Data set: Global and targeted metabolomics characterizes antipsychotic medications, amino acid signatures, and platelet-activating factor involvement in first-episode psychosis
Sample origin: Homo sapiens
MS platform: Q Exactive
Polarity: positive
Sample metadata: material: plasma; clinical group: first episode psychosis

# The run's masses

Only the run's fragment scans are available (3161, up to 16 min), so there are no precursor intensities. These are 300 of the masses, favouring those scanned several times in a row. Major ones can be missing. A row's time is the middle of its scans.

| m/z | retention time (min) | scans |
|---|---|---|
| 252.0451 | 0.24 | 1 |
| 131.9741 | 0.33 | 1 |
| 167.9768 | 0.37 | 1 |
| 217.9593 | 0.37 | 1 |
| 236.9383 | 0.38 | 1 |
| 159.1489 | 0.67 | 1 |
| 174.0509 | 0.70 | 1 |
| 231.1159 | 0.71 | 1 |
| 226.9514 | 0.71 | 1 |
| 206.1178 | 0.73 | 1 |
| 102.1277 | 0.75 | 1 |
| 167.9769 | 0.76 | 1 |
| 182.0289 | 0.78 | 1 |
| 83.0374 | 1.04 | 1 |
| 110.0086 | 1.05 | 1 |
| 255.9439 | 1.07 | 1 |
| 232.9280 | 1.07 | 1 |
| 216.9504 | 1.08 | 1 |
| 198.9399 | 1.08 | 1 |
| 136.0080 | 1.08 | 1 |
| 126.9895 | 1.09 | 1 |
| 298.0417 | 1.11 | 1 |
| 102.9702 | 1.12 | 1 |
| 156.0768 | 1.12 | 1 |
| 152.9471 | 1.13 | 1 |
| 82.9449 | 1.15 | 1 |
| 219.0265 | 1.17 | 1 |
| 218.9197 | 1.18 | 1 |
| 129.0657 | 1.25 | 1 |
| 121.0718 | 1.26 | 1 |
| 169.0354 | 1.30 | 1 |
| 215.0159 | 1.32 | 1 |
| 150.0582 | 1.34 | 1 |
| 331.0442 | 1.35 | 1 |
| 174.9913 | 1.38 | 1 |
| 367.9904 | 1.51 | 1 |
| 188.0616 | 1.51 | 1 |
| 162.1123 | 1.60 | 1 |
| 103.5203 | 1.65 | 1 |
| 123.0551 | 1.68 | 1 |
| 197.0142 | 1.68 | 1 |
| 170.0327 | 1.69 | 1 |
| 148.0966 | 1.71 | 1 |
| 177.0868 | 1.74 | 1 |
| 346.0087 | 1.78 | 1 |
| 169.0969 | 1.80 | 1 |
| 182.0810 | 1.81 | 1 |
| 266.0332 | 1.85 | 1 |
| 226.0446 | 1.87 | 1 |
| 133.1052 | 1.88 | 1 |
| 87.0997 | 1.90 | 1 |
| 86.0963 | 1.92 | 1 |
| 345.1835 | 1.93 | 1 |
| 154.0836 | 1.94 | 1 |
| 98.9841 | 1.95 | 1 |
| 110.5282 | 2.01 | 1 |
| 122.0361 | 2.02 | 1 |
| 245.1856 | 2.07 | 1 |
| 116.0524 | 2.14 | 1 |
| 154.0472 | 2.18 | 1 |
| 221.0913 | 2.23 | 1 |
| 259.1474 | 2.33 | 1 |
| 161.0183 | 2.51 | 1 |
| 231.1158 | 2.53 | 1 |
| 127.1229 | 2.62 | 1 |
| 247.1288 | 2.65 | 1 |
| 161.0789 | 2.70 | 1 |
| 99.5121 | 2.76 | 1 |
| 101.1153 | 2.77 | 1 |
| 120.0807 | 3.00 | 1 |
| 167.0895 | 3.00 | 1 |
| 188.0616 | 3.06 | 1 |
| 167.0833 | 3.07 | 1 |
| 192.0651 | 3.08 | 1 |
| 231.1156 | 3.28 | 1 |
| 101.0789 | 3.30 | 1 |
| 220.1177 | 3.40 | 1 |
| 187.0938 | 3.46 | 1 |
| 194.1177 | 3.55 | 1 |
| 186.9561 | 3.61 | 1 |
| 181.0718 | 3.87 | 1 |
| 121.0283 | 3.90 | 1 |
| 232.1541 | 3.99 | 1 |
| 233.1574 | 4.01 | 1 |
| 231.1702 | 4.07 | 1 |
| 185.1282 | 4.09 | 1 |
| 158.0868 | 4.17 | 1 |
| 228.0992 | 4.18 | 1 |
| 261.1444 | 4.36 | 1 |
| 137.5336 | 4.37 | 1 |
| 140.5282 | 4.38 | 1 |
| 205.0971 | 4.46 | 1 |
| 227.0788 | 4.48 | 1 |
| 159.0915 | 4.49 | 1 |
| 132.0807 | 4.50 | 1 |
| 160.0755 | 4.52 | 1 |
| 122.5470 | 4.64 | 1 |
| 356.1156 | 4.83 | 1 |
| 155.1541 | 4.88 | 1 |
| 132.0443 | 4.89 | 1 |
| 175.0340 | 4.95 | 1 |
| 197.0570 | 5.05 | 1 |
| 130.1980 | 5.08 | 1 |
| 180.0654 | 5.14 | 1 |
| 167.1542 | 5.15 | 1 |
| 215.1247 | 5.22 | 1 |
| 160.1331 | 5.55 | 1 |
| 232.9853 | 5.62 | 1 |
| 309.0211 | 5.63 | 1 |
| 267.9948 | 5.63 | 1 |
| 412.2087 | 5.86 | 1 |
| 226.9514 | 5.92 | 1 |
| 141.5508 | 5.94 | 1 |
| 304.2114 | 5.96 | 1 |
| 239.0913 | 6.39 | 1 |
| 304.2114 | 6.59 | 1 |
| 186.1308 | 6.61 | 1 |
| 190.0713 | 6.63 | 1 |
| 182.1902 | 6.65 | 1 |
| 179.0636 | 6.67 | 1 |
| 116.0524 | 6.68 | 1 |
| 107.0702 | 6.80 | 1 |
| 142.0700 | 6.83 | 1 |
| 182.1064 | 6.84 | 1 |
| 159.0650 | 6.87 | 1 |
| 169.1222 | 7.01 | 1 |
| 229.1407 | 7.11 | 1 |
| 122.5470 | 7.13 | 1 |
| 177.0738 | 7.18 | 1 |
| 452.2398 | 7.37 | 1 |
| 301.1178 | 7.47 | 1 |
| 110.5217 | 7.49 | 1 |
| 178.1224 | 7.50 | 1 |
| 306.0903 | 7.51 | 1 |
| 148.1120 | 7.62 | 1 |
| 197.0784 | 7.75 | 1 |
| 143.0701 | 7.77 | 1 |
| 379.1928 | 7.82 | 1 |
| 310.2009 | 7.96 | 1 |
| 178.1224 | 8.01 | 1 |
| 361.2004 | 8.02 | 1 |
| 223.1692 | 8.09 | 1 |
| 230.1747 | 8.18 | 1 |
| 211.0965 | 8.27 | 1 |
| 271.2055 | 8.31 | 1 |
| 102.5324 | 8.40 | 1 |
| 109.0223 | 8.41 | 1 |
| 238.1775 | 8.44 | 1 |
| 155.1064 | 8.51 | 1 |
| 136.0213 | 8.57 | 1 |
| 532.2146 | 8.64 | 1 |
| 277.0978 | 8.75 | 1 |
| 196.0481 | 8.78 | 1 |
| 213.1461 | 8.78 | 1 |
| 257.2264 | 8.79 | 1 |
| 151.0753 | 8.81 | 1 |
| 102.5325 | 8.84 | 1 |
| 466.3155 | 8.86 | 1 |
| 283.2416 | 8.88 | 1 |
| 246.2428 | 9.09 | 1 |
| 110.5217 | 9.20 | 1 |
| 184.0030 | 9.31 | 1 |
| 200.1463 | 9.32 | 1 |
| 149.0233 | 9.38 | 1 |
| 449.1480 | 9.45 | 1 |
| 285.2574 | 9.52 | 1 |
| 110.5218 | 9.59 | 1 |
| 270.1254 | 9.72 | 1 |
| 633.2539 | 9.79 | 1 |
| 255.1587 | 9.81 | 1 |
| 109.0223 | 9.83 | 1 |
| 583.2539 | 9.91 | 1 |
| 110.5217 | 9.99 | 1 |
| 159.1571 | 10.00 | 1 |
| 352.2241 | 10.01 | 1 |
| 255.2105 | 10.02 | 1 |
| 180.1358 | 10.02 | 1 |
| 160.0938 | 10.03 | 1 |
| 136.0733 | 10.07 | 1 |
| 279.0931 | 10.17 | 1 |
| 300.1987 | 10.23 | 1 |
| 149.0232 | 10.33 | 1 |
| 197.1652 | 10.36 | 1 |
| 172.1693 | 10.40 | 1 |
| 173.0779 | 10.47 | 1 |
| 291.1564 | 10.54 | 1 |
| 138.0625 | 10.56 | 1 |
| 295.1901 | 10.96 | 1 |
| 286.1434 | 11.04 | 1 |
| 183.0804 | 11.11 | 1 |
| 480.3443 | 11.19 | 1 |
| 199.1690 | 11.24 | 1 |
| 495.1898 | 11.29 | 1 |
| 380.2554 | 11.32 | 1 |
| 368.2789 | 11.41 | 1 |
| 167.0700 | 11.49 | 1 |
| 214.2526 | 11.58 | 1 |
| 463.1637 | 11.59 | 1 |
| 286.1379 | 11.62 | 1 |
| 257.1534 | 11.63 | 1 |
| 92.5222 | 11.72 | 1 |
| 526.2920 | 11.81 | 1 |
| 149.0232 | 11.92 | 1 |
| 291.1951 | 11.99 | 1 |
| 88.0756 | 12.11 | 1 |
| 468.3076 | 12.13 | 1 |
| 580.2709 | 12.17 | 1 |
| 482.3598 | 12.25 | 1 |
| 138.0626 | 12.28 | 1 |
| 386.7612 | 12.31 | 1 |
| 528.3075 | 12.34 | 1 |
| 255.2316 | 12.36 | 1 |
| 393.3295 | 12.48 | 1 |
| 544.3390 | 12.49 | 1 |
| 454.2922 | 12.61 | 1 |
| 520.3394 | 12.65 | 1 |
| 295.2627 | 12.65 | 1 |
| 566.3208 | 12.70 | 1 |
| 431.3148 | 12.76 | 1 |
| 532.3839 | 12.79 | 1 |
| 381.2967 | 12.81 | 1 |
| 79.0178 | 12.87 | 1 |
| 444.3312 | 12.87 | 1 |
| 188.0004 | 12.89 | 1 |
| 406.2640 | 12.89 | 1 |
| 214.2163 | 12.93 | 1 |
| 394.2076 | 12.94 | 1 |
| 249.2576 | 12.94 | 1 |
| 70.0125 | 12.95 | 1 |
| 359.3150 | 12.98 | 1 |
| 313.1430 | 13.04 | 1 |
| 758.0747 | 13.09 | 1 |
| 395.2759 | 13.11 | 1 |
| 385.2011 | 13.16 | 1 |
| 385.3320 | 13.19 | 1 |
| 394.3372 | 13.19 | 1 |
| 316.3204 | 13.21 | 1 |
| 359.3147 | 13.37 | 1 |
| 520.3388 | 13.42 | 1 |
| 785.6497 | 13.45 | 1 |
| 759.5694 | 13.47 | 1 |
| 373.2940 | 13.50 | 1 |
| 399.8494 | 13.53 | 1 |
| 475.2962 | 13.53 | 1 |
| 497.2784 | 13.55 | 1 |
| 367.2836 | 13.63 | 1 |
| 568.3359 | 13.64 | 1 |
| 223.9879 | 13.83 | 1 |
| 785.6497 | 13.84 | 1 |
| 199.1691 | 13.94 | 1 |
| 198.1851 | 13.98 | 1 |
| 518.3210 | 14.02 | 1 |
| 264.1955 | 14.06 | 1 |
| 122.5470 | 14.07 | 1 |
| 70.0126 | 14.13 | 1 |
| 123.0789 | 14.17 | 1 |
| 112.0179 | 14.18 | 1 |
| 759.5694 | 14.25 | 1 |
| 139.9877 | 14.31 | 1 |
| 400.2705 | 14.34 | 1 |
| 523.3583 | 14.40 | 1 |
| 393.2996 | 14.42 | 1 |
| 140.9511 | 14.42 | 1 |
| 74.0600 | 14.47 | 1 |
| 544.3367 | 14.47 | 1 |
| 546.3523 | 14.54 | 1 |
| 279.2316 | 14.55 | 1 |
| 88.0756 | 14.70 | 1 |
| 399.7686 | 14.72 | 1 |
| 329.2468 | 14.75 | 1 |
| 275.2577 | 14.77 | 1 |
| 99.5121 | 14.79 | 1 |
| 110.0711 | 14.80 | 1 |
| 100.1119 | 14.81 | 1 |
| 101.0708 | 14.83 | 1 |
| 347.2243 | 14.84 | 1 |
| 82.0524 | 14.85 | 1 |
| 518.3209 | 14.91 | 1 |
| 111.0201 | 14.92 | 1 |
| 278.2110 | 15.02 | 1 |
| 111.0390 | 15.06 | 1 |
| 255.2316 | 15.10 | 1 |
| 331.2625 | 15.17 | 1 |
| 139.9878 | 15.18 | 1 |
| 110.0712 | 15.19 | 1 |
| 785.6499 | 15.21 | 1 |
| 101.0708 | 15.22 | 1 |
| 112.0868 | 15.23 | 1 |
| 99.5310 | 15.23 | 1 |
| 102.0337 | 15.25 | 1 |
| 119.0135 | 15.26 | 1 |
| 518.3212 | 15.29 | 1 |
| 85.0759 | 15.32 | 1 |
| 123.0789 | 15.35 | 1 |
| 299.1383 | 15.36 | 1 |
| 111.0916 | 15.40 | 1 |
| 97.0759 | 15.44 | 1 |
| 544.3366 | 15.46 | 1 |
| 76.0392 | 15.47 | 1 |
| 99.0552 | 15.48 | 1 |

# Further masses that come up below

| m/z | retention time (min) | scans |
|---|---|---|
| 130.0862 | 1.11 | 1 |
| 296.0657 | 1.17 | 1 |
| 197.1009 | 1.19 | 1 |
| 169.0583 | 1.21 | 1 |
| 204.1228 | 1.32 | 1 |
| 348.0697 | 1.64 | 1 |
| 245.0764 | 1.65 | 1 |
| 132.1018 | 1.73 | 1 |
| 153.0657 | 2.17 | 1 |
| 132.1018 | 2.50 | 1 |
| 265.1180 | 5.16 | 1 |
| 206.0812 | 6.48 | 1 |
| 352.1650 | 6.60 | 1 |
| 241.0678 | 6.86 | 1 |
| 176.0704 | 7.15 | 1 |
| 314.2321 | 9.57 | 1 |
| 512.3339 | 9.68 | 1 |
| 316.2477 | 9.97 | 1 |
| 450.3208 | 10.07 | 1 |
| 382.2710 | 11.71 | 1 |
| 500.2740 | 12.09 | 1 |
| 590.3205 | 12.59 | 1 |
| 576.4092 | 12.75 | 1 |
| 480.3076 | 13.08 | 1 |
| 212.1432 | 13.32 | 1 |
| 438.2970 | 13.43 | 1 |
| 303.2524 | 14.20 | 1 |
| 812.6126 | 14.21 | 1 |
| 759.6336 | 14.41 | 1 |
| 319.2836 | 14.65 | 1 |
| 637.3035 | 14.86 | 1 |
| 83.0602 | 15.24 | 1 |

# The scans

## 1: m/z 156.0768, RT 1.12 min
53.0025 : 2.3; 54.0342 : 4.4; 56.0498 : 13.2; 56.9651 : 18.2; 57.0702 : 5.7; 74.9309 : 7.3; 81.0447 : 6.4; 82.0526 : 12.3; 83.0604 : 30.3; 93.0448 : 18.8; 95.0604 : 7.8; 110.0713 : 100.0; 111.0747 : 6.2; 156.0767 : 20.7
Level 2: histidine | C6H9N3O2 | [M+H]+ | OC(=O)C(N)Cc1c[nH]cn1 Stereochemistry is not determined.
Annotated peaks:
- 54.0342 C3H4N+
- 56.0498 C3H6N+
- 81.0447 C4H5N2+ (piece *Cc1c[nH]cn1)
- 83.0604 C4H7N2+ (piece *Cc1c[nH]cn1)
- 93.0448 C5H5N2+ (CH5NO2 lost)
- 95.0604 C5H7N2+ (CH3NO2 lost)
- 110.0713 C5H8N3+ histidine immonium
- 156.0767 precursor

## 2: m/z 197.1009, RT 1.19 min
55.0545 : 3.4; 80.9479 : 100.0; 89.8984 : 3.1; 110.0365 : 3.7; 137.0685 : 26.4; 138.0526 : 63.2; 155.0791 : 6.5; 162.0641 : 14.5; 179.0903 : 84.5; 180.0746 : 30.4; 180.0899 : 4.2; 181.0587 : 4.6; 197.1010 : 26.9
Likely Arginine, NC(N)=NCCCC(N)C(=O)O (C6H14N4O2, [M+Na]+). Estimated probability 0.76.
Candidates for C6H14N4O2 [M+Na]+, with the chance of each:
- Arginine, NC(N)=NCCCC(N)C(=O)O (76%)
- something else (24%)
Annotated peaks:
- 137.0685 C5H10N2NaO+ (CH4N2O lost)
- 138.0526 C5H9NNaO2+ (CH5N3 lost)
- 155.0791 C5H12N2NaO2+ (CH2N2 lost)
- 179.0903 C6H12N4NaO+ (H2O lost)
- 180.0746 C6H11N3NaO2+ (NH3 lost)
- 197.1010 precursor

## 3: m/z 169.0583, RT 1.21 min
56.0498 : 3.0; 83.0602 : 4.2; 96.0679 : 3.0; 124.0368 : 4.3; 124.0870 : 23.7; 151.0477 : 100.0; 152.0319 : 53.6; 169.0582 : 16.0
[M+Na]+ of C5H10N2O3: Glutamine, NC(=O)CCC(N)C(=O)O. Estimated probability 0.92.
Candidates for C5H10N2O3 [M+Na]+, with the chance of each:
- Glutamine, NC(=O)CCC(N)C(=O)O (92%)
- something else (8%)
Annotated peaks:
- 83.0602 C4H7N2+ (CH3NaO3 lost)
- 124.0368 C4H7NNaO2+ (CH3NO lost)
- 151.0477 C5H8N2NaO2+ (H2O lost)
- 152.0319 C5H7NNaO3+ (NH3 lost)
- 169.0582 precursor

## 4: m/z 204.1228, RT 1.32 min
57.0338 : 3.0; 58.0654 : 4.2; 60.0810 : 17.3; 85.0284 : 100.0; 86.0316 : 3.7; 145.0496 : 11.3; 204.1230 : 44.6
[M+H]+ of Acetylcarnitine (C9H17NO4); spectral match. CC(=O)OC(CC(=O)[O-])C[N+](C)(C)C Lipid shorthand: CAR 2:0.
Annotated peaks:
- 57.0338 C3H5O+
- 58.0654 C3H8N+ dimethyliminium
- 60.0810 C3H10N+ protonated trimethylamine
- 85.0284 C4H5O2+ acylcarnitine marker
- 145.0496 C6H9O4+ (C3H9N lost)
- 204.1230 precursor

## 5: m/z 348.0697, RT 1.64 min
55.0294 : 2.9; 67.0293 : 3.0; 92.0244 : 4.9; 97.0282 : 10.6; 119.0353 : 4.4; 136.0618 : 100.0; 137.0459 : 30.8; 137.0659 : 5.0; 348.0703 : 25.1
Neutral formula C10H14N5O7P ([M+H]+); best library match adenosine 5'-monophosphate, SMILES C1(O)C(O)C(COP(=O)(O)O)OC1n1cnc2c(N)ncnc21.
Annotated peaks:
- 67.0293 C3H3N2+
- 92.0244 C4H2N3+
- 97.0282 C5H5O2+
- 119.0353 C5H3N4+
- 136.0618 C5H6N5+ protonated adenine
- 137.0459 C5H5N4O+
- 348.0703 precursor

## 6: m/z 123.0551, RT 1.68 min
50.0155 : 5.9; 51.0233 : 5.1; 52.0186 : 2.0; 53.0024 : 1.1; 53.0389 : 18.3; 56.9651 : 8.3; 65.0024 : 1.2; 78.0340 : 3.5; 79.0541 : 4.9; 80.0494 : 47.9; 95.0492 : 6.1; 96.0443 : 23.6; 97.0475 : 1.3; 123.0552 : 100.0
Level 3: C6H6N2O | [M+H]+ | Nicotinamide or isomer | n1cccc(C(N)=O)c1.
Annotated peaks:
- 50.0155 C4H2+•
- 51.0233 C4H3+ (C2H4N2O lost)
- 53.0389 C4H5+ (C2H2N2O lost)
- 78.0340 C5H4N+ (CH3NO lost)
- 80.0494 C5H6N+ (HNCO lost)
- 96.0443 C5H6NO+ (HCN lost)
- 123.0552 precursor

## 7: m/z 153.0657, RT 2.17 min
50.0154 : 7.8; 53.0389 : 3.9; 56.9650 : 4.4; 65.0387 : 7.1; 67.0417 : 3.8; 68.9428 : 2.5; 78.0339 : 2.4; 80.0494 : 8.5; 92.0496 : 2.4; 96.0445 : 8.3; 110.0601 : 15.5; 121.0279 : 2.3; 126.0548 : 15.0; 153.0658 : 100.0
[M+H]+ of C7H8N2O2: N1-Methyl-2-pyridone-5-carboxamide, Cn1cc(C(N)=O)ccc1=O. Estimated probability 0.90. Likely class: Pyridines and derivatives.
Candidates for C7H8N2O2 [M+H]+, with the chance of each:
- N1-Methyl-2-pyridone-5-carboxamide, Cn1cc(C(N)=O)ccc1=O (90%)
- something else (10%)
Annotated peaks:
- 50.0154 C4H2+•
- 53.0389 C4H5+
- 65.0387 C5H5+ (C2H4N2O2 lost)
- 78.0339 C5H4N+ (C2H5NO2 lost)
- 80.0494 C5H6N+ (C2H3NO2 lost)
- 92.0496 C6H6N+ (CH3NO2 lost)
- 96.0445 C5H6NO+ (C2H3NO lost)
- 110.0601 C6H8NO+ (HNCO lost)
- 126.0548 C6H8NO2+ (HCN lost)
- 153.0658 precursor

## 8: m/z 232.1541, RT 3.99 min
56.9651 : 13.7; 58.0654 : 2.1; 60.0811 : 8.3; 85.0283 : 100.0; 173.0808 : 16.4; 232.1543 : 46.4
C11H21NO4, seen as [M+H]+: CAR 4:0.
Annotated peaks:
- 60.0811 C3H10N+
- 85.0283 C4H5O2+
- 173.0808 C8H13O4+ (C3H9N lost)
- 232.1543 precursor

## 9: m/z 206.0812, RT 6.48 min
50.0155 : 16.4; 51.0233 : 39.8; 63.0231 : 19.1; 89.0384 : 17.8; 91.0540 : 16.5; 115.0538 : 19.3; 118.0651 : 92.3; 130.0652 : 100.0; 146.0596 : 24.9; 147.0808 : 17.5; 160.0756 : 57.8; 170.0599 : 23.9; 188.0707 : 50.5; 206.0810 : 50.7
Level 3: C11H11NO3 | [M+H]+ | Indolelactic acid or isomer | O=C(O)C(O)Cc1c[nH]c2ccccc12.
Annotated peaks:
- 91.0540 C7H7+
- 115.0538 C9H7+ (C2H5NO3 lost)
- 118.0651 C8H8N+ (C3H4O3 lost)
- 130.0652 C9H8N+ (C2H4O3 lost)
- 146.0596 C9H8NO+ (C2H4O2 lost)
- 160.0756 C10H10NO+ (CH2O2 lost)
- 170.0599 C11H8NO+ (2 H2O lost)
- 188.0707 C11H10NO2+ (H2O lost)
- 206.0810 precursor

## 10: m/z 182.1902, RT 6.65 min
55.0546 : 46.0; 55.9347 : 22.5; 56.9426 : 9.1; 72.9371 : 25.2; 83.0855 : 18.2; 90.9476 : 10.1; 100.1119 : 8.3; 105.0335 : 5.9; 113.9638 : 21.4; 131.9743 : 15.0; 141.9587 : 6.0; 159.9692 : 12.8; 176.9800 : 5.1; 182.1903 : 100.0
Likely Dicyclohexylamine, C1CCC(NC2CCCCC2)CC1 (C12H23N, [M+H]+).

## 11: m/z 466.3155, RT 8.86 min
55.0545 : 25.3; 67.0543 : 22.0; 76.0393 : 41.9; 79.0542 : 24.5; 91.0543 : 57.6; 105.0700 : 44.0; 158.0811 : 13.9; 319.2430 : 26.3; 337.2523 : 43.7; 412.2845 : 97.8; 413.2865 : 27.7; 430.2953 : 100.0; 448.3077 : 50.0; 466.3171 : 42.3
Tentative: glycocholic acid (C26H43NO6, [M+H]+), CC(CCC(=O)NCC(=O)O)C1CCC2C3C(O)CC4CC(O)CCC4(C)C3CC(O)C12C, or a close isomer.
Annotated peaks:
- 76.0393 C2H6NO2+
- 105.0700 C8H9+
- 158.0811 C7H12NO3+
- 319.2430 C24H31+
- 337.2523 C24H33O+
- 412.2845 C26H38NO3+ (3 H2O lost)
- 430.2953 C26H40NO4+ (2 H2O lost)
- 448.3077 C26H42NO5+ (H2O lost)
- 466.3171 precursor

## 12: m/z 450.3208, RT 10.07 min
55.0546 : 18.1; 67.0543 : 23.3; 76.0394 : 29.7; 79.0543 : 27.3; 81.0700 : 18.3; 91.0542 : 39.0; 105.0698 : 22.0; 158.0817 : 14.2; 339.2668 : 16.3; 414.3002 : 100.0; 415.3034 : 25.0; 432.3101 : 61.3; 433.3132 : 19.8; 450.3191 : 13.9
Level 3: C26H43NO5 | [M+H]+ | Glycoursodeoxycholic acid or isomer | CC(CCC(=O)NCC(=O)O)C1CCC2C3C(O)CC4CC(O)CCC4(C)C3CCC12C The isomer glycodeoxycholic acid (CC(CCC(=O)NCC(=O)O)C1CCC2C3CCC4CC(O)CCC4(C)C3CC(O)C12C) fits about as well.
Annotated peaks:
- 55.0546 C4H7+
- 67.0543 C5H7+
- 76.0394 C2H6NO2+
- 79.0543 C6H7+
- 81.0700 C6H9+
- 91.0542 C7H7+
- 105.0698 C8H9+
- 158.0817 C7H12NO3+
- 339.2668 C24H35O+
- 414.3002 C26H40NO3+ (2 H2O lost)
- 432.3101 C26H42NO4+ (H2O lost)
- 450.3191 precursor

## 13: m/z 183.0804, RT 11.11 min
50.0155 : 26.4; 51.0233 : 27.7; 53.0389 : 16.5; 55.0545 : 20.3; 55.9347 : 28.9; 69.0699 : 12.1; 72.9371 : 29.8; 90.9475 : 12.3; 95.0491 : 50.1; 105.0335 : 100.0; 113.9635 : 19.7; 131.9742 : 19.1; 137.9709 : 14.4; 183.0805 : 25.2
Tentatively Benzophenone, O=C(c1ccccc1)c1ccccc1 (C13H10O, [M+H]+). Estimated probability 0.65.
Candidates for C13H10O [M+H]+, with the chance of each:
- Benzophenone, O=C(c1ccccc1)c1ccccc1 (65%)
- something else (35%)
Annotated peaks:
- 50.0155 C4H2+•
- 51.0233 C4H3+
- 53.0389 C4H5+
- 95.0491 C6H7O+ (C7H4 lost)
- 105.0335 C7H5O+ (C6H6 lost)
- 183.0805 precursor

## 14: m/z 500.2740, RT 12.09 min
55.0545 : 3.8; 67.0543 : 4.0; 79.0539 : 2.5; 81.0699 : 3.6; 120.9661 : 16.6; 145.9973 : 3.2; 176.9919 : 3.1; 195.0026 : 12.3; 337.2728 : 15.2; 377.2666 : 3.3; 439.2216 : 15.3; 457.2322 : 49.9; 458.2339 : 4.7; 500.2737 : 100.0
A weak lead: LPE 18:2, C23H44NO7P, [M+Na]+. Estimated probability 0.52.
Annotated peaks:
- 55.0545 C4H7+
- 67.0543 C5H7+
- 79.0539 C6H7+
- 81.0699 C6H9+
- 145.9973 C2H6NNaO3P+
- 176.9919 C3H7NaO5P+
- 195.0026 C3H9NaO6P+
- 377.2666 C21H38NaO4+
- 439.2216 C21H37NaO6P+ (C2H7NO lost)
- 457.2322 C21H39NaO7P+ (C2H5N lost)
- 500.2737 precursor

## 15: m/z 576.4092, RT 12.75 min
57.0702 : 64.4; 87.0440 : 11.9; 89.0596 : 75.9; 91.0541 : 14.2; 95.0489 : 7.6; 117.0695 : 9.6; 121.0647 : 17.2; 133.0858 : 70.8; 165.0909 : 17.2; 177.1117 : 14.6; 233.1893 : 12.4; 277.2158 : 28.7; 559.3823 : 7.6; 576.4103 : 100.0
Tentatively Anapoe-X-114, CC(C)(C)CC(C)(C)c1ccc(OCCOCCOCCOCCOCCOCCOCCOCCO)cc1 (C30H54O9, [M+NH4]+). Estimated probability 0.52.
Candidates for C30H54O9 [M+NH4]+, with the chance of each:
- Anapoe-X-114, CC(C)(C)CC(C)(C)c1ccc(OCCOCCOCCOCCOCCOCCOCCOCCO)cc1 (52%)
- CCCCCCCCc1ccc(OCCOCCOCCOCCOCCOCCOCCOCCO)cc1 (11%)
- something else (37%)
Annotated peaks:
- 57.0702 C4H9+
- 87.0440 C4H7O2+
- 89.0596 C4H9O2+
- 91.0541 C7H7+
- 95.0489 C6H7O+
- 117.0695 C9H9+
- 121.0647 C8H9O+
- 133.0858 C6H13O3+
- 165.0909 C10H13O2+
- 177.1117 C8H17O4+
- 233.1893 C16H25O+
- 277.2158 C18H29O2+
- 559.3823 C30H55O9+ (NH3 lost)
- 576.4103 precursor

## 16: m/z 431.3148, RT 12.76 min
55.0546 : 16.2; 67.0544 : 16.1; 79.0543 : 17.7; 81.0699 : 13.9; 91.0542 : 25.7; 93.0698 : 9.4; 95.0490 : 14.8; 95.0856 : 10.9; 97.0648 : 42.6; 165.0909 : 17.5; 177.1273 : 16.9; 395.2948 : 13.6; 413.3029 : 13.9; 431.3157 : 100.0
Tentatively CC(CCCC(C)C1CCC2C3C(O)CC4=CC(=O)CCC4(C)C3CCC12C)C(=O)O or a related isomer (C27H42O4, [M+H]+). Estimated probability 0.59.
Candidates for C27H42O4 [M+H]+, with the chance of each:
- CC(CCCC(C)C1CCC2C3C(O)CC4=CC(=O)CCC4(C)C3CCC12C)C(=O)O (28%)
- Cryptogenin, CC(CO)CCC(=O)C(C)C1C(=O)CC2C3CC=C4CC(O)CCC4(C)C3CCC21C (4%)
- CC(CCCC(C)C1(O)CCC2C3CCC4=CC(=O)CCC4(C)C3CCC21C)C(=O)O (4%)
- CC(CCCC(C)C1C(O)CC2C3CC=C4CC(=O)CCC4(C)C3CCC21C)C(=O)O (3%)
- something else (61%)
Annotated peaks:
- 55.0546 C4H7+
- 67.0544 C5H7+
- 79.0543 C6H7+
- 81.0699 C6H9+
- 91.0542 C7H7+
- 93.0698 C7H9+
- 95.0490 C6H7O+
- 95.0856 C7H11+
- 97.0648 C6H9O+
- 165.0909 C10H13O2+
- 177.1273 C12H17O+
- 395.2948 C27H39O2+ (2 H2O lost)
- 413.3029 C27H41O3+ (H2O lost)
- 431.3157 precursor

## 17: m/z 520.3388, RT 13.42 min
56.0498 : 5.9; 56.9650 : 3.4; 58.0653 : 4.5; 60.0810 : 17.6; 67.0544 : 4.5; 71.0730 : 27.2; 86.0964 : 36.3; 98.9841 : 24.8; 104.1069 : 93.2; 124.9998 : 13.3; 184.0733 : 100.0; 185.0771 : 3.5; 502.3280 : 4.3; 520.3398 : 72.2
[M+H]+ of LPC 18:2, C26H50NO7P (rule-based lipid annotation). Double-bond position and branching are not determined.
Annotated peaks:
- 56.0498 C3H6N+
- 58.0653 C3H8N+
- 60.0810 C3H10N+
- 67.0544 C5H7+
- 86.0964 C5H12N+
- 98.9841 H4O4P+
- 104.1069 C5H14NO+
- 124.9998 C2H6O4P+
- 184.0733 C5H15NO4P+
- 502.3280 C26H49NO6P+ (H2O lost)
- 520.3398 precursor

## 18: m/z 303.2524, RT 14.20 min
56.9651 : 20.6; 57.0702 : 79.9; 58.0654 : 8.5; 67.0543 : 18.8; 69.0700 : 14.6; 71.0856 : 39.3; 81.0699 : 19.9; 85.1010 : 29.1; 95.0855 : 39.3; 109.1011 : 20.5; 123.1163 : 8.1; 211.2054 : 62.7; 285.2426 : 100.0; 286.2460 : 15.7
C17H34O4, seen as [M+H]+: MG 14:0.
Annotated peaks:
- 57.0702 C4H9+
- 67.0543 C5H7+
- 69.0700 C5H9+
- 71.0856 C5H11+
- 81.0699 C6H9+
- 85.1010 C6H13+
- 95.0855 C7H11+
- 109.1011 C8H13+
- 123.1163 C9H15+
- 211.2054 C14H27O+ (C3H8O3 lost)
- 285.2426 C17H33O3+ (H2O lost)

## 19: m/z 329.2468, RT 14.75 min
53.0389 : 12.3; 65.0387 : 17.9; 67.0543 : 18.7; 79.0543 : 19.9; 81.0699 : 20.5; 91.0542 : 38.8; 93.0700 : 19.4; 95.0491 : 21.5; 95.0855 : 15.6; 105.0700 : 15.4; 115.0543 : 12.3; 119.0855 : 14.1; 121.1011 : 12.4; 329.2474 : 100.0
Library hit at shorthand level: FA 22:6 | C22H32O2 | [M+H]+.
Annotated peaks:
- 67.0543 C5H7+
- 79.0543 C6H7+
- 81.0699 C6H9+
- 91.0542 C7H7+
- 93.0700 C7H9+
- 95.0491 C6H7O+
- 95.0855 C7H11+
- 105.0700 C8H9+
- 119.0855 C9H11+
- 121.1011 C9H13+
- 329.2474 precursor

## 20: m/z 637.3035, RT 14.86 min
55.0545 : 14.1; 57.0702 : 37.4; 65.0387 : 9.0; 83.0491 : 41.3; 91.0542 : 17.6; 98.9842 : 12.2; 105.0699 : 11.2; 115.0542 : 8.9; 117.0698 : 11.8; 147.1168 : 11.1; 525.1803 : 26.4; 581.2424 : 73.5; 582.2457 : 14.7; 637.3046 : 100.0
Tentatively CC(C)(C)c1ccc(OP2(=O)OCC3(CO2)COP(=O)(Oc2ccc(C(C)(C)C)cc2C(C)(C)C)OC3)c(C(C)(C)C)c1 (C33H50O8P2, [M+H]+). Estimated probability 0.68.
Candidates for C33H50O8P2 [M+H]+, with the chance of each:
- CC(C)(C)c1ccc(OP2(=O)OCC3(CO2)COP(=O)(Oc2ccc(C(C)(C)C)cc2C(C)(C)C)OC3)c(C(C)(C)C)c1 (68%)
- something else (32%)
Annotated peaks:
- 55.0545 C4H7+
- 57.0702 C4H9+
- 65.0387 C5H5+
- 83.0491 C5H7O+
- 91.0542 C7H7+
- 98.9842 H4O4P+
- 105.0699 C8H9+
- 115.0542 C9H7+
- 117.0698 C9H9+
- 147.1168 C11H15+
- 525.1803 C25H35O8P2+
- 581.2424 C29H43O8P2+ (C4H8 lost)
- 637.3046 precursor

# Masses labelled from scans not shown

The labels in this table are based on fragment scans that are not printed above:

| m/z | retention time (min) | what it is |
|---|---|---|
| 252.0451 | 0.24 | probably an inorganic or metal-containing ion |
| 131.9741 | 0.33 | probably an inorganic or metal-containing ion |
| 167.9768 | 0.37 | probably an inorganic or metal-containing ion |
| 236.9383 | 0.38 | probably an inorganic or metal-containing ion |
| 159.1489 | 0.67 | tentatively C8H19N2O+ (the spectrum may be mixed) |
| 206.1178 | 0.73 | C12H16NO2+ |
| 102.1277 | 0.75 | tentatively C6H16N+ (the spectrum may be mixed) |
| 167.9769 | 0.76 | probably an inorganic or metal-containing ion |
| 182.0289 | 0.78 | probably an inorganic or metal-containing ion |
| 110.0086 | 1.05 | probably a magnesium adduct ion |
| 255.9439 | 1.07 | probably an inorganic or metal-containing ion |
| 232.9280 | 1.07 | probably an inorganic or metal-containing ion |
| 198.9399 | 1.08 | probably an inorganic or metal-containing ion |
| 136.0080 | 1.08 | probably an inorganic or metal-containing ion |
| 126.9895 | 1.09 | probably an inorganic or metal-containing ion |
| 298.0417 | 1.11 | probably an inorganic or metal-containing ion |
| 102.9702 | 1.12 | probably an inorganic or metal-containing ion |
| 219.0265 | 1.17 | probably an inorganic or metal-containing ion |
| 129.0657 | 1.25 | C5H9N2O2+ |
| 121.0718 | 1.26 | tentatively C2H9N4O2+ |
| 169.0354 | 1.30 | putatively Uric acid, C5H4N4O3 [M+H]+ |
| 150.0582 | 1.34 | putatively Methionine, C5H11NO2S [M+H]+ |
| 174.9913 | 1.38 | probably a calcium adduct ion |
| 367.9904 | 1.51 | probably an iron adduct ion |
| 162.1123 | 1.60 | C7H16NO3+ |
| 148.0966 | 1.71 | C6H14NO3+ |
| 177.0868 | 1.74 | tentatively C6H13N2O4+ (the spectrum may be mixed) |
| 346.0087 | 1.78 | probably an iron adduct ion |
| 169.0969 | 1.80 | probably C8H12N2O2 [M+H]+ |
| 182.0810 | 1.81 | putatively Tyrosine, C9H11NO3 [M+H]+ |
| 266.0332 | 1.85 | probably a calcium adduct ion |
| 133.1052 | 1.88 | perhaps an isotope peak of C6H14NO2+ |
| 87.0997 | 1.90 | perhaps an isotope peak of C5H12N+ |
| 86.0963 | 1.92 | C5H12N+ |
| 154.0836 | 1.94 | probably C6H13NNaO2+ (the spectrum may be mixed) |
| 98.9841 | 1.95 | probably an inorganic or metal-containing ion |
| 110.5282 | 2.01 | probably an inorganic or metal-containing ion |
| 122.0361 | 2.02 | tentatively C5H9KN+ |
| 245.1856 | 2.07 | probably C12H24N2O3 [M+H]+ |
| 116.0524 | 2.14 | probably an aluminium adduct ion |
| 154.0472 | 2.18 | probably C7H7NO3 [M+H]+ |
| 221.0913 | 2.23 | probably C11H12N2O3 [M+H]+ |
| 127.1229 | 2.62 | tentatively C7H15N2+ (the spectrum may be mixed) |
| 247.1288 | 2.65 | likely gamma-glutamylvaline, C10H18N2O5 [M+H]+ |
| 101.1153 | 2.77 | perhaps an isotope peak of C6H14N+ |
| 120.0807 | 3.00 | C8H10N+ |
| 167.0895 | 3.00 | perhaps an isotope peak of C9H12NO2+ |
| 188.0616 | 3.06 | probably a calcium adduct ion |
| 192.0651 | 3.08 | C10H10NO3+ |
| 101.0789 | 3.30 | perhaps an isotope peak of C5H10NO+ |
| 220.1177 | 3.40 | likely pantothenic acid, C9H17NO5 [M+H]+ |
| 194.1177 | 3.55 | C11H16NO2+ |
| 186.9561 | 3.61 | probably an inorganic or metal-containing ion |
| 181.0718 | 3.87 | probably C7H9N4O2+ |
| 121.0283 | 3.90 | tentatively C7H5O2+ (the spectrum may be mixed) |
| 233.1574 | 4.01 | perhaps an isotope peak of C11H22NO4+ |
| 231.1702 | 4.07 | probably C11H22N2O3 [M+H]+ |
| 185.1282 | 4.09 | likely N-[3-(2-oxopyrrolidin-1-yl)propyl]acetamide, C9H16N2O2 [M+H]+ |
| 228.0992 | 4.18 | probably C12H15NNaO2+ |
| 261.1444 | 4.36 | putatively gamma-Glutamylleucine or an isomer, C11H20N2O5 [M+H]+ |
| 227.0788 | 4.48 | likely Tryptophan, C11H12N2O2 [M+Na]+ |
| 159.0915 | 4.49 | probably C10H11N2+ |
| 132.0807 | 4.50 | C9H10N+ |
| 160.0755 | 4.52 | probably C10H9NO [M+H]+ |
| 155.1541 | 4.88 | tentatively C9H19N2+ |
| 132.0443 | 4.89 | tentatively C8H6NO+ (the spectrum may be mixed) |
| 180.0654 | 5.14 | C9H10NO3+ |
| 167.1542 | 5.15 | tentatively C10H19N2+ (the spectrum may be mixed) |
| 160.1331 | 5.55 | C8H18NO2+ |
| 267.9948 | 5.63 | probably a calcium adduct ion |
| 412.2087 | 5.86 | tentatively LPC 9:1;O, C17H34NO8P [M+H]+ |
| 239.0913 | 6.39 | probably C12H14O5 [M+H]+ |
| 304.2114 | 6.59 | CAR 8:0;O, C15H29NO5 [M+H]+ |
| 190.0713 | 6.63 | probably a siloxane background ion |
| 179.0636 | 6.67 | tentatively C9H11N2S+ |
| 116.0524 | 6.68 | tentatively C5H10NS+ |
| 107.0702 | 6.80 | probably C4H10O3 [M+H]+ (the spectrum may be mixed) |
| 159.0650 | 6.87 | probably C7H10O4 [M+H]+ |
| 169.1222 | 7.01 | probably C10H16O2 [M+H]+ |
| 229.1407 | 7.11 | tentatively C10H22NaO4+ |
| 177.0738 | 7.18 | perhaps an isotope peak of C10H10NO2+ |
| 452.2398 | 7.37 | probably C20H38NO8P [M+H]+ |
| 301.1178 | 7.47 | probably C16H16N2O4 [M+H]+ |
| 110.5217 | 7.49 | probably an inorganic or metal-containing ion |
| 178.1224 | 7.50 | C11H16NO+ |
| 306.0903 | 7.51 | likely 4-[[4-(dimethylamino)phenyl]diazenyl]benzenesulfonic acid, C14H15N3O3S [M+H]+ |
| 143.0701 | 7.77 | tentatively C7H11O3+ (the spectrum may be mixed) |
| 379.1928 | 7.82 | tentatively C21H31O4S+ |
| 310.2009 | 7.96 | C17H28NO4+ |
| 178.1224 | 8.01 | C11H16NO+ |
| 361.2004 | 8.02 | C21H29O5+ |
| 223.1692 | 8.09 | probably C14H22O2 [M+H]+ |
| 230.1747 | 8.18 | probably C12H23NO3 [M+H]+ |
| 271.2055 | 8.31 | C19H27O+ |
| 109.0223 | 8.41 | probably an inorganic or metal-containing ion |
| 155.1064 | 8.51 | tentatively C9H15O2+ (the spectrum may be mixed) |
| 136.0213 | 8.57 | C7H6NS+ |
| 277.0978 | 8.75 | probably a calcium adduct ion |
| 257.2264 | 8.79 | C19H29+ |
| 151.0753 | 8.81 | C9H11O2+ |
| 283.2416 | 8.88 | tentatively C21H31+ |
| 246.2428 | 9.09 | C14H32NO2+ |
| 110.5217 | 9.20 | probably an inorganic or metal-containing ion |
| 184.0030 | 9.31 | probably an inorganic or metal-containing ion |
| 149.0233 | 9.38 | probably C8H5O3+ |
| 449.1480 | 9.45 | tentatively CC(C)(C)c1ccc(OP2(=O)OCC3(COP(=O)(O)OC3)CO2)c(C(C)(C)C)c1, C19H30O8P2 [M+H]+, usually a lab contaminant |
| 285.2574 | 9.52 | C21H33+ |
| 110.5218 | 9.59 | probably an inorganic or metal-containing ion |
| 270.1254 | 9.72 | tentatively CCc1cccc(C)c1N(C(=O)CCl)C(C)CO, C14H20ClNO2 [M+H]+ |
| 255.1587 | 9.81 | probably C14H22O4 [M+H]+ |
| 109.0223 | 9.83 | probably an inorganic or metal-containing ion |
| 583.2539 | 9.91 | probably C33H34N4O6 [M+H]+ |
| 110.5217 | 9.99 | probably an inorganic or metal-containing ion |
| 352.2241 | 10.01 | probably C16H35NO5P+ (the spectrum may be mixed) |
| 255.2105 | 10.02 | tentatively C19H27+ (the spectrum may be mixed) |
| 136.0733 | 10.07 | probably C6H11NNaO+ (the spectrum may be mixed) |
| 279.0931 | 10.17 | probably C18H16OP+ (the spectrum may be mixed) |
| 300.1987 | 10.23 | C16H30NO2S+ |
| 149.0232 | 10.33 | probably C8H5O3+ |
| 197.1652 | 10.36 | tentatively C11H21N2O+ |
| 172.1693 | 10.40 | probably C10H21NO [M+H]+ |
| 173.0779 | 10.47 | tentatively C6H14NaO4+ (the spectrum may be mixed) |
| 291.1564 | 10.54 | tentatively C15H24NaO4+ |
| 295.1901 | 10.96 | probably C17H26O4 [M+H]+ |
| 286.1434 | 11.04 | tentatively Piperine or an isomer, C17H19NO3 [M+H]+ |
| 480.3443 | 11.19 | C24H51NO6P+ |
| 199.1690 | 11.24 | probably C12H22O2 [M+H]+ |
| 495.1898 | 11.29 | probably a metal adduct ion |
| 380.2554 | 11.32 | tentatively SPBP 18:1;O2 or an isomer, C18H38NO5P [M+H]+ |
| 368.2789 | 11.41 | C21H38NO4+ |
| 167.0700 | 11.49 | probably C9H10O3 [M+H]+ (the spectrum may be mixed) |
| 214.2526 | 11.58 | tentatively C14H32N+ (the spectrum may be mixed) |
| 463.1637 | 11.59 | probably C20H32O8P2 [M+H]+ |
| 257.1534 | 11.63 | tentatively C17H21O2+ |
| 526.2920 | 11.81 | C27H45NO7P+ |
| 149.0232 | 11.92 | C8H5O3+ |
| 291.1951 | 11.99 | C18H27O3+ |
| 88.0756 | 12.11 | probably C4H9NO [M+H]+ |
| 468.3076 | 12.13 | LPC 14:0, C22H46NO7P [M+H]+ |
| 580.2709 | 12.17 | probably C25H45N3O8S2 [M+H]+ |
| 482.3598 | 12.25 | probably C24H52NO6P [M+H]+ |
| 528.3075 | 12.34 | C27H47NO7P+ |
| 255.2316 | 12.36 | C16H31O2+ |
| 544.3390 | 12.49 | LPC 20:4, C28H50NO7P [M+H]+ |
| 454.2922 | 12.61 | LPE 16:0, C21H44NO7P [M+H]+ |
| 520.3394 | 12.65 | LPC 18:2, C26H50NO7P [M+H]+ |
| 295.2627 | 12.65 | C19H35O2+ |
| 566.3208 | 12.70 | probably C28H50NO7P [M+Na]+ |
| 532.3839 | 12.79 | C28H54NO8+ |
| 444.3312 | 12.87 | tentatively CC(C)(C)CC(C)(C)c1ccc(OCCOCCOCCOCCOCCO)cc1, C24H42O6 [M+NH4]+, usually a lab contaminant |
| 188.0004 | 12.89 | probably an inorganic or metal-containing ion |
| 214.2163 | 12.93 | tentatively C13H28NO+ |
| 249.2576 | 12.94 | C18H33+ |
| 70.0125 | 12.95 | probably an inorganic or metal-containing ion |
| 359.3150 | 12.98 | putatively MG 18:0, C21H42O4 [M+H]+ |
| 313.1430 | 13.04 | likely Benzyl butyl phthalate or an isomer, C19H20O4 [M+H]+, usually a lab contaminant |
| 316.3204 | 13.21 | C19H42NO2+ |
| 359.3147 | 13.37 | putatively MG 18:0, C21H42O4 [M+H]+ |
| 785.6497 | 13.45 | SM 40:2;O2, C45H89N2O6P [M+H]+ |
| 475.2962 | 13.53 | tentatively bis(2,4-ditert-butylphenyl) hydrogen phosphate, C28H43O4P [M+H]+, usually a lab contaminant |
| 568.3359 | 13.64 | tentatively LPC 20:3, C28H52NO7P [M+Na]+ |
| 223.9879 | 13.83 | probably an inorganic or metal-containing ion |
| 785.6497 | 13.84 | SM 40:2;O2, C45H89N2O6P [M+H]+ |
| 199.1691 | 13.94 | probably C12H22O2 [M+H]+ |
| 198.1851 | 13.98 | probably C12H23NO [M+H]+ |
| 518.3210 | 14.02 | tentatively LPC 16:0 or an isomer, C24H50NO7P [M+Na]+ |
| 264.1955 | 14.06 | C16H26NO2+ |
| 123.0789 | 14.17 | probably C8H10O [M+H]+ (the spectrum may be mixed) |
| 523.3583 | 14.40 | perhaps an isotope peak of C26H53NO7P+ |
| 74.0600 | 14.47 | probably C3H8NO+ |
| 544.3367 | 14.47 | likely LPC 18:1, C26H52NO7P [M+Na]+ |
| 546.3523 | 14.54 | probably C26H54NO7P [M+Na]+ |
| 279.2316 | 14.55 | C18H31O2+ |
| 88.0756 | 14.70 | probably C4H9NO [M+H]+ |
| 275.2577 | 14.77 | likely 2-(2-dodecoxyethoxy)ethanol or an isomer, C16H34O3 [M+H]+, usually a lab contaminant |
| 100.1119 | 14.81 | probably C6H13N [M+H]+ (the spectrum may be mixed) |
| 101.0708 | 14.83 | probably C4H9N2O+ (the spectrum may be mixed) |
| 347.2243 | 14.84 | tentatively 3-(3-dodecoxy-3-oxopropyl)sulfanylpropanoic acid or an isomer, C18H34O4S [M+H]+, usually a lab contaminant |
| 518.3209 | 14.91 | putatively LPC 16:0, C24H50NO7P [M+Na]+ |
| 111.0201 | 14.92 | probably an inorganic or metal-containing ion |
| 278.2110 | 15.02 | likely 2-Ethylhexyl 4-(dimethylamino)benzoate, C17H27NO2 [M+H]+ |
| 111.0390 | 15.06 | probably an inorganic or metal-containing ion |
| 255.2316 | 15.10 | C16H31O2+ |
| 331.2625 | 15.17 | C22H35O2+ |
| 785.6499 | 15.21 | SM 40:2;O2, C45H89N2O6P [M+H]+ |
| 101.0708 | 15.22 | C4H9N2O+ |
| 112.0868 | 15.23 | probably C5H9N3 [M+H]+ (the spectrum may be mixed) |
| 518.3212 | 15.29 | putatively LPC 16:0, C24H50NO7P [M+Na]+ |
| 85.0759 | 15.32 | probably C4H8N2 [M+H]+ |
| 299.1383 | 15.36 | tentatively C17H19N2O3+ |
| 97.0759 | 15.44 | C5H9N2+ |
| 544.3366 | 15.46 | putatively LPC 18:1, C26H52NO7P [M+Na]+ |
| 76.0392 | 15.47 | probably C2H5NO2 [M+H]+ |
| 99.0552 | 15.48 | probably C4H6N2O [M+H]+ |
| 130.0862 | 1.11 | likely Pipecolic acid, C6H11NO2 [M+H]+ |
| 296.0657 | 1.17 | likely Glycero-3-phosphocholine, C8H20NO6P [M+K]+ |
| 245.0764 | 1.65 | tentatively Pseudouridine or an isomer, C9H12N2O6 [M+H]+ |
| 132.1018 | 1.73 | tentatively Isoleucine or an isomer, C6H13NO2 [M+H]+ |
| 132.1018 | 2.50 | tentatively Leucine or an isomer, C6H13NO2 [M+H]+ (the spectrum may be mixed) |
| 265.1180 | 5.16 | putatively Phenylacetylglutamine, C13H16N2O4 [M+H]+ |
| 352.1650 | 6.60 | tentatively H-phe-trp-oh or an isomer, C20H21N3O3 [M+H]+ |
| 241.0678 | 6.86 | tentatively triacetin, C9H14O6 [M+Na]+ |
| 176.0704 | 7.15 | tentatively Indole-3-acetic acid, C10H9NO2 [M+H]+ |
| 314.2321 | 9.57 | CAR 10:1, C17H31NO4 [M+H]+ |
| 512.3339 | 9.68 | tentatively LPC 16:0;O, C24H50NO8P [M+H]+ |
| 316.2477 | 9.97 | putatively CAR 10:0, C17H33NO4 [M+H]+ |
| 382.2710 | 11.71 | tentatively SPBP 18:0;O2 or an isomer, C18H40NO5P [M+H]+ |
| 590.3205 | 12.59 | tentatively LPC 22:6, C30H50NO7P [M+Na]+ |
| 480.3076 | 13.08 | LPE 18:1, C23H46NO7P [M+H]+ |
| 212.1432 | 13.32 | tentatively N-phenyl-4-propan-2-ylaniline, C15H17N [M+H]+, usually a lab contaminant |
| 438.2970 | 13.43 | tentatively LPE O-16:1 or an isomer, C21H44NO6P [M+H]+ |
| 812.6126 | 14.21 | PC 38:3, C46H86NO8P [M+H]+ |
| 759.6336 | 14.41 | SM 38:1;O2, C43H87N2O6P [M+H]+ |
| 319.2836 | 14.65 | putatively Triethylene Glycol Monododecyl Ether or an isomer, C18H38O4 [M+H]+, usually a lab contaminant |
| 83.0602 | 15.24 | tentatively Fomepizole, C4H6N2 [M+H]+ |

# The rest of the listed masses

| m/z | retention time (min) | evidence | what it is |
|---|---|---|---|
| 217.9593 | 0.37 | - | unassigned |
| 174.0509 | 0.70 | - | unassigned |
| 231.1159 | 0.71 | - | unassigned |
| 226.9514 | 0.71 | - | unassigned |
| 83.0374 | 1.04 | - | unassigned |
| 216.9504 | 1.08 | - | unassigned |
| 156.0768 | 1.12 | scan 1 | putatively histidine, C6H9N3O2 [M+H]+ |
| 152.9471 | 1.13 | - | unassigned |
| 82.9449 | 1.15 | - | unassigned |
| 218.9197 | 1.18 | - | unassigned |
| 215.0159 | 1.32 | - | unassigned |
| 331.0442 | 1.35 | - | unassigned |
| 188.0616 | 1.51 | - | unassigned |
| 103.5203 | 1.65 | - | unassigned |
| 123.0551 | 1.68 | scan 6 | tentatively Nicotinamide or an isomer, C6H6N2O [M+H]+ |
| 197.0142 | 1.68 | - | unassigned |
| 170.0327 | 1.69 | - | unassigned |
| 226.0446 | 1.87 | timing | probably [M+2Na-H]+ of the molecule that gives 182.0810 (putatively Tyrosine) |
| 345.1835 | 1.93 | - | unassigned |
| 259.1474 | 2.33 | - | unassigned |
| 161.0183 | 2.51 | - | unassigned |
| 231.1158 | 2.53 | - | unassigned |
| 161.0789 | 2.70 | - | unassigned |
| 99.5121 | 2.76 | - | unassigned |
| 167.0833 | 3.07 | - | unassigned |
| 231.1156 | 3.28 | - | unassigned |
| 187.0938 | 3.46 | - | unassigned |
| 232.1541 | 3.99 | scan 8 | putatively CAR 4:0, C11H21NO4 [M+H]+ |
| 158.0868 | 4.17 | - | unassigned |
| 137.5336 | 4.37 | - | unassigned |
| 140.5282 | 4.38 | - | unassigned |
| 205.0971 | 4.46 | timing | probably [M+H]+ of the molecule that gives 227.0788 (likely Tryptophan) |
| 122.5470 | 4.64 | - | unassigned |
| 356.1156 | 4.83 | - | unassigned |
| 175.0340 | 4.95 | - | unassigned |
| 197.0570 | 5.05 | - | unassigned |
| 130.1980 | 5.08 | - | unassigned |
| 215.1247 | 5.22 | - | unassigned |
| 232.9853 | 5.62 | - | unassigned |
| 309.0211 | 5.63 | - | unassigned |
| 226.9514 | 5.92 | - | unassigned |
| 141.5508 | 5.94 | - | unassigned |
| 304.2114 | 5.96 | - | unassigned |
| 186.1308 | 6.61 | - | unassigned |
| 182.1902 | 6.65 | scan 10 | likely Dicyclohexylamine, C12H23N [M+H]+, usually a lab contaminant |
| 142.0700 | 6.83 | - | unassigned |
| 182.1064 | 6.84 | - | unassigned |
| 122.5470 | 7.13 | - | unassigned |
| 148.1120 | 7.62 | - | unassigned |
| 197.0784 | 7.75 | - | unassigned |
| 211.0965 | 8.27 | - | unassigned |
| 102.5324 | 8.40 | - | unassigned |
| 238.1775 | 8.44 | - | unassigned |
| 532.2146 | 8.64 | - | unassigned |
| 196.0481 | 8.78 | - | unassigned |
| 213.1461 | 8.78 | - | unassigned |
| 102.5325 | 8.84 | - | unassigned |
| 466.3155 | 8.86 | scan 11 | tentatively glycocholic acid or an isomer, C26H43NO6 [M+H]+ |
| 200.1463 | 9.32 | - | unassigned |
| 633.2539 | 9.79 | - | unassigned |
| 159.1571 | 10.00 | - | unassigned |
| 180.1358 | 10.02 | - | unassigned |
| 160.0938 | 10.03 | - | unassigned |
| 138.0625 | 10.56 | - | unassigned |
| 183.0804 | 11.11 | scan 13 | tentatively Benzophenone, C13H10O [M+H]+, usually a lab contaminant |
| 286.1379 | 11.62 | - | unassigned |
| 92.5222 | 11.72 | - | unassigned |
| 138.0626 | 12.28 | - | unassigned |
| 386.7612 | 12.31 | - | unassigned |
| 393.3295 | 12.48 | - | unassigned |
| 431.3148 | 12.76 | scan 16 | tentatively CC(CCCC(C)C1CCC2C3C(O)CC4=CC(=O)CCC4(C)C3CCC12C)C(=O)O or an isomer, C27H42O4 [M+H]+ |
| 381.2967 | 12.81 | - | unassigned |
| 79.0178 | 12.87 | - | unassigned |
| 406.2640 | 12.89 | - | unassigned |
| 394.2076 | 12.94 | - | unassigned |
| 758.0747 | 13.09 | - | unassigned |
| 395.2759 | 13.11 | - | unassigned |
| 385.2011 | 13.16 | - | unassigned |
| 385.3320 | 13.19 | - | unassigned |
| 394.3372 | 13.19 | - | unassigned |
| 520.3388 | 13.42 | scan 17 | LPC 18:2, C26H50NO7P [M+H]+ |
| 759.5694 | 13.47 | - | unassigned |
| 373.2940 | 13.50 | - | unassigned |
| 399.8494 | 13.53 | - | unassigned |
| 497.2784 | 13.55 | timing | probably [M+Na]+ of the molecule that gives 475.2962 (C28H43O4P), usually a lab contaminant |
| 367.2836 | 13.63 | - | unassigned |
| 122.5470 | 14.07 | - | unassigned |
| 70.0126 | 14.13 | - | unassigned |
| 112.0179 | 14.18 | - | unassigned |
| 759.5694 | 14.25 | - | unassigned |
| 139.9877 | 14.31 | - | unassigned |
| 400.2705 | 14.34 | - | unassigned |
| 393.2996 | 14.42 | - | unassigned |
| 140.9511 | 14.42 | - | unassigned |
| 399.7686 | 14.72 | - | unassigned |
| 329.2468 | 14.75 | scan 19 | putatively FA 22:6, C22H32O2 [M+H]+ |
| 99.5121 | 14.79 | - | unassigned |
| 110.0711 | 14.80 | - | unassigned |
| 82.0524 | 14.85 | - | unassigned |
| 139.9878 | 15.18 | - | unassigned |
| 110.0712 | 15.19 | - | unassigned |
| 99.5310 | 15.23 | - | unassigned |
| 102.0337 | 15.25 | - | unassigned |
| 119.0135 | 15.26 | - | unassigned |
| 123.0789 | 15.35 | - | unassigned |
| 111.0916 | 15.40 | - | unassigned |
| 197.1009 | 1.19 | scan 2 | likely Arginine, C6H14N4O2 [M+Na]+ |
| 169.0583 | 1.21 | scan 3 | Glutamine, C5H10N2O3 [M+Na]+ |
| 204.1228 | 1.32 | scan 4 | putatively Acetylcarnitine, C9H17NO4 [M+H]+ |
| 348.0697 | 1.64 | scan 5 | putatively adenosine 5'-monophosphate, C10H14N5O7P [M+H]+ |
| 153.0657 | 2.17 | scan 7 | N1-Methyl-2-pyridone-5-carboxamide, C7H8N2O2 [M+H]+ |
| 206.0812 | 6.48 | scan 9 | tentatively Indolelactic acid or an isomer, C11H11NO3 [M+H]+ |
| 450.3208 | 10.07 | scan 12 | tentatively Glycoursodeoxycholic acid or an isomer, C26H43NO5 [M+H]+ |
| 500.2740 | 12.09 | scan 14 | tentatively LPE 18:2, C23H44NO7P [M+Na]+ |
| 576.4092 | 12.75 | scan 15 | tentatively Anapoe-X-114, C30H54O9 [M+NH4]+, usually a lab contaminant |
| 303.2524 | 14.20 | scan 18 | putatively MG 14:0, C17H34O4 [M+H]+ |
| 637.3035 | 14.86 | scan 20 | tentatively CC(C)(C)c1ccc(OP2(=O)OCC3(CO2)COP(=O)(Oc2ccc(C(C)(C)C)cc2C(C)(C)C)OC3)c(C(C)(C)C)c1, C33H50O8P2 [M+H]+, usually a lab contaminant |

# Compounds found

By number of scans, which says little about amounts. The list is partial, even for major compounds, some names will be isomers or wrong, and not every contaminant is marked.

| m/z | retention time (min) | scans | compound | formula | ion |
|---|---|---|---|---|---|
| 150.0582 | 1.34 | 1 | putatively Methionine | C5H11NO2S | [M+H]+ |
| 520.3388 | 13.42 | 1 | LPC 18:2 | C26H50NO7P | [M+H]+ |
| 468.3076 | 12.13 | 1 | LPC 14:0 | C22H46NO7P | [M+H]+ |
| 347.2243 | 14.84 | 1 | tentatively 3-(3-dodecoxy-3-oxopropyl)sulfanylpropanoic acid or an isomer, usually a lab contaminant | C18H34O4S | [M+H]+ |
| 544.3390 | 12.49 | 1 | LPC 20:4 | C28H50NO7P | [M+H]+ |
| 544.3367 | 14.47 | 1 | likely LPC 18:1 | C26H52NO7P | [M+Na]+ |
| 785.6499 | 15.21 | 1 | SM 40:2;O2 | C45H89N2O6P | [M+H]+ |
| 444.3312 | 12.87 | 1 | tentatively CC(C)(C)CC(C)(C)c1ccc(OCCOCCOCCOCCOCCO)cc1, usually a lab contaminant | C24H42O6 | [M+NH4]+ |
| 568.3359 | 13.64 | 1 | tentatively LPC 20:3 | C28H52NO7P | [M+Na]+ |
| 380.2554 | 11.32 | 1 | tentatively SPBP 18:1;O2 or an isomer | C18H38NO5P | [M+H]+ |
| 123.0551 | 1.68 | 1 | tentatively Nicotinamide or an isomer | C6H6N2O | [M+H]+ |
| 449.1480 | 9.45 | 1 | tentatively CC(C)(C)c1ccc(OP2(=O)OCC3(COP(=O)(O)OC3)CO2)c(C(C)(C)C)c1, usually a lab contaminant | C19H30O8P2 | [M+H]+ |
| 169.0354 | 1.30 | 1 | putatively Uric acid | C5H4N4O3 | [M+H]+ |
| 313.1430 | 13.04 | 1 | likely Benzyl butyl phthalate or an isomer, usually a lab contaminant | C19H20O4 | [M+H]+ |
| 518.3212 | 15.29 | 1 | putatively LPC 16:0 | C24H50NO7P | [M+Na]+ |
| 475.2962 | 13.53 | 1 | tentatively bis(2,4-ditert-butylphenyl) hydrogen phosphate, usually a lab contaminant | C28H43O4P | [M+H]+ |
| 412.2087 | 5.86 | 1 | tentatively LPC 9:1;O | C17H34NO8P | [M+H]+ |
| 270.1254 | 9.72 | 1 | tentatively CCc1cccc(C)c1N(C(=O)CCl)C(C)CO | C14H20ClNO2 | [M+H]+ |
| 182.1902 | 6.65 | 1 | likely Dicyclohexylamine, usually a lab contaminant | C12H23N | [M+H]+ |
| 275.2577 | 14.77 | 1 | likely 2-(2-dodecoxyethoxy)ethanol or an isomer, usually a lab contaminant | C16H34O3 | [M+H]+ |
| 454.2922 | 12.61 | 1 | LPE 16:0 | C21H44NO7P | [M+H]+ |
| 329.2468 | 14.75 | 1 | putatively FA 22:6 | C22H32O2 | [M+H]+ |
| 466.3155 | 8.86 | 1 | tentatively glycocholic acid or an isomer | C26H43NO6 | [M+H]+ |
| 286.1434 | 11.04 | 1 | tentatively Piperine or an isomer | C17H19NO3 | [M+H]+ |
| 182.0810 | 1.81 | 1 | putatively Tyrosine | C9H11NO3 | [M+H]+ |
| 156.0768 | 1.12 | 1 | putatively histidine | C6H9N3O2 | [M+H]+ |
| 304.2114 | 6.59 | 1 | CAR 8:0;O | C15H29NO5 | [M+H]+ |
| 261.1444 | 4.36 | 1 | putatively gamma-Glutamylleucine or an isomer | C11H20N2O5 | [M+H]+ |
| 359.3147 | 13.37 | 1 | putatively MG 18:0 | C21H42O4 | [M+H]+ |
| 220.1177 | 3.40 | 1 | likely pantothenic acid | C9H17NO5 | [M+H]+ |
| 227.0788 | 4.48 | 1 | likely Tryptophan | C11H12N2O2 | [M+Na]+ |
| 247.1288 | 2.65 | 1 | likely gamma-glutamylvaline | C10H18N2O5 | [M+H]+ |
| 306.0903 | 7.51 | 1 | likely 4-[[4-(dimethylamino)phenyl]diazenyl]benzenesulfonic acid | C14H15N3O3S | [M+H]+ |
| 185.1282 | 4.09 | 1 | likely N-[3-(2-oxopyrrolidin-1-yl)propyl]acetamide | C9H16N2O2 | [M+H]+ |
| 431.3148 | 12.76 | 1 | tentatively CC(CCCC(C)C1CCC2C3C(O)CC4=CC(=O)CCC4(C)C3CCC12C)C(=O)O or an isomer | C27H42O4 | [M+H]+ |
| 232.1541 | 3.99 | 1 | putatively CAR 4:0 | C11H21NO4 | [M+H]+ |
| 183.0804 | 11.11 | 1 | tentatively Benzophenone, usually a lab contaminant | C13H10O | [M+H]+ |
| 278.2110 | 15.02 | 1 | likely 2-Ethylhexyl 4-(dimethylamino)benzoate | C17H27NO2 | [M+H]+ |
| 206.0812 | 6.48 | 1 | tentatively Indolelactic acid or an isomer | C11H11NO3 | [M+H]+ |
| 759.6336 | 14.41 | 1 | SM 38:1;O2 | C43H87N2O6P | [M+H]+ |
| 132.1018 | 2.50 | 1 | tentatively Leucine or an isomer (the spectrum may be mixed) | C6H13NO2 | [M+H]+ |
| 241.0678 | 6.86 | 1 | tentatively triacetin | C9H14O6 | [M+Na]+ |
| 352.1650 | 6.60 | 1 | tentatively H-phe-trp-oh or an isomer | C20H21N3O3 | [M+H]+ |
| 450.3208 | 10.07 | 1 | tentatively Glycoursodeoxycholic acid or an isomer | C26H43NO5 | [M+H]+ |
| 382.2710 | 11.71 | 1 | tentatively SPBP 18:0;O2 or an isomer | C18H40NO5P | [M+H]+ |
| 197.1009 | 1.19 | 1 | likely Arginine | C6H14N4O2 | [M+Na]+ |
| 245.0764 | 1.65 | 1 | tentatively Pseudouridine or an isomer | C9H12N2O6 | [M+H]+ |
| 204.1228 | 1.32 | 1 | putatively Acetylcarnitine | C9H17NO4 | [M+H]+ |
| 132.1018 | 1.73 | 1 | tentatively Isoleucine or an isomer | C6H13NO2 | [M+H]+ |
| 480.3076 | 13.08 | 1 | LPE 18:1 | C23H46NO7P | [M+H]+ |
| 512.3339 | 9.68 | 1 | tentatively LPC 16:0;O | C24H50NO8P | [M+H]+ |
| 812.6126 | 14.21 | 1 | PC 38:3 | C46H86NO8P | [M+H]+ |
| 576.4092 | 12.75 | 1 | tentatively Anapoe-X-114, usually a lab contaminant | C30H54O9 | [M+NH4]+ |
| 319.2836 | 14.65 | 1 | putatively Triethylene Glycol Monododecyl Ether or an isomer, usually a lab contaminant | C18H38O4 | [M+H]+ |
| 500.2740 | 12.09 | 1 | tentatively LPE 18:2 | C23H44NO7P | [M+Na]+ |
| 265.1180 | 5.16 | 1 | putatively Phenylacetylglutamine | C13H16N2O4 | [M+H]+ |
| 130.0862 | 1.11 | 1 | likely Pipecolic acid | C6H11NO2 | [M+H]+ |
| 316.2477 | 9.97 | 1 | putatively CAR 10:0 | C17H33NO4 | [M+H]+ |
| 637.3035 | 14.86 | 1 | tentatively CC(C)(C)c1ccc(OP2(=O)OCC3(CO2)COP(=O)(Oc2ccc(C(C)(C)C)cc2C(C)(C)C)OC3)c(C(C)(C)C)c1, usually a lab contaminant | C33H50O8P2 | [M+H]+ |
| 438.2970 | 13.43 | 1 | tentatively LPE O-16:1 or an isomer | C21H44NO6P | [M+H]+ |
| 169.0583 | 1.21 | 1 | Glutamine | C5H10N2O3 | [M+Na]+ |
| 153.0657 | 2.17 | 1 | N1-Methyl-2-pyridone-5-carboxamide | C7H8N2O2 | [M+H]+ |
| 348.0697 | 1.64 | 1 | putatively adenosine 5'-monophosphate | C10H14N5O7P | [M+H]+ |
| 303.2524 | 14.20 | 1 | putatively MG 14:0 | C17H34O4 | [M+H]+ |
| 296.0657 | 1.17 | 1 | likely Glycero-3-phosphocholine | C8H20NO6P | [M+K]+ |
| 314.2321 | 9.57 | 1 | CAR 10:1 | C17H31NO4 | [M+H]+ |
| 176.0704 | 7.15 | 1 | tentatively Indole-3-acetic acid | C10H9NO2 | [M+H]+ |
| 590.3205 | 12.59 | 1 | tentatively LPC 22:6 | C30H50NO7P | [M+Na]+ |
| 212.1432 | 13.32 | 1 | tentatively N-phenyl-4-propan-2-ylaniline, usually a lab contaminant | C15H17N | [M+H]+ |
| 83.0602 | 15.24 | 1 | tentatively Fomepizole | C4H6N2 | [M+H]+ |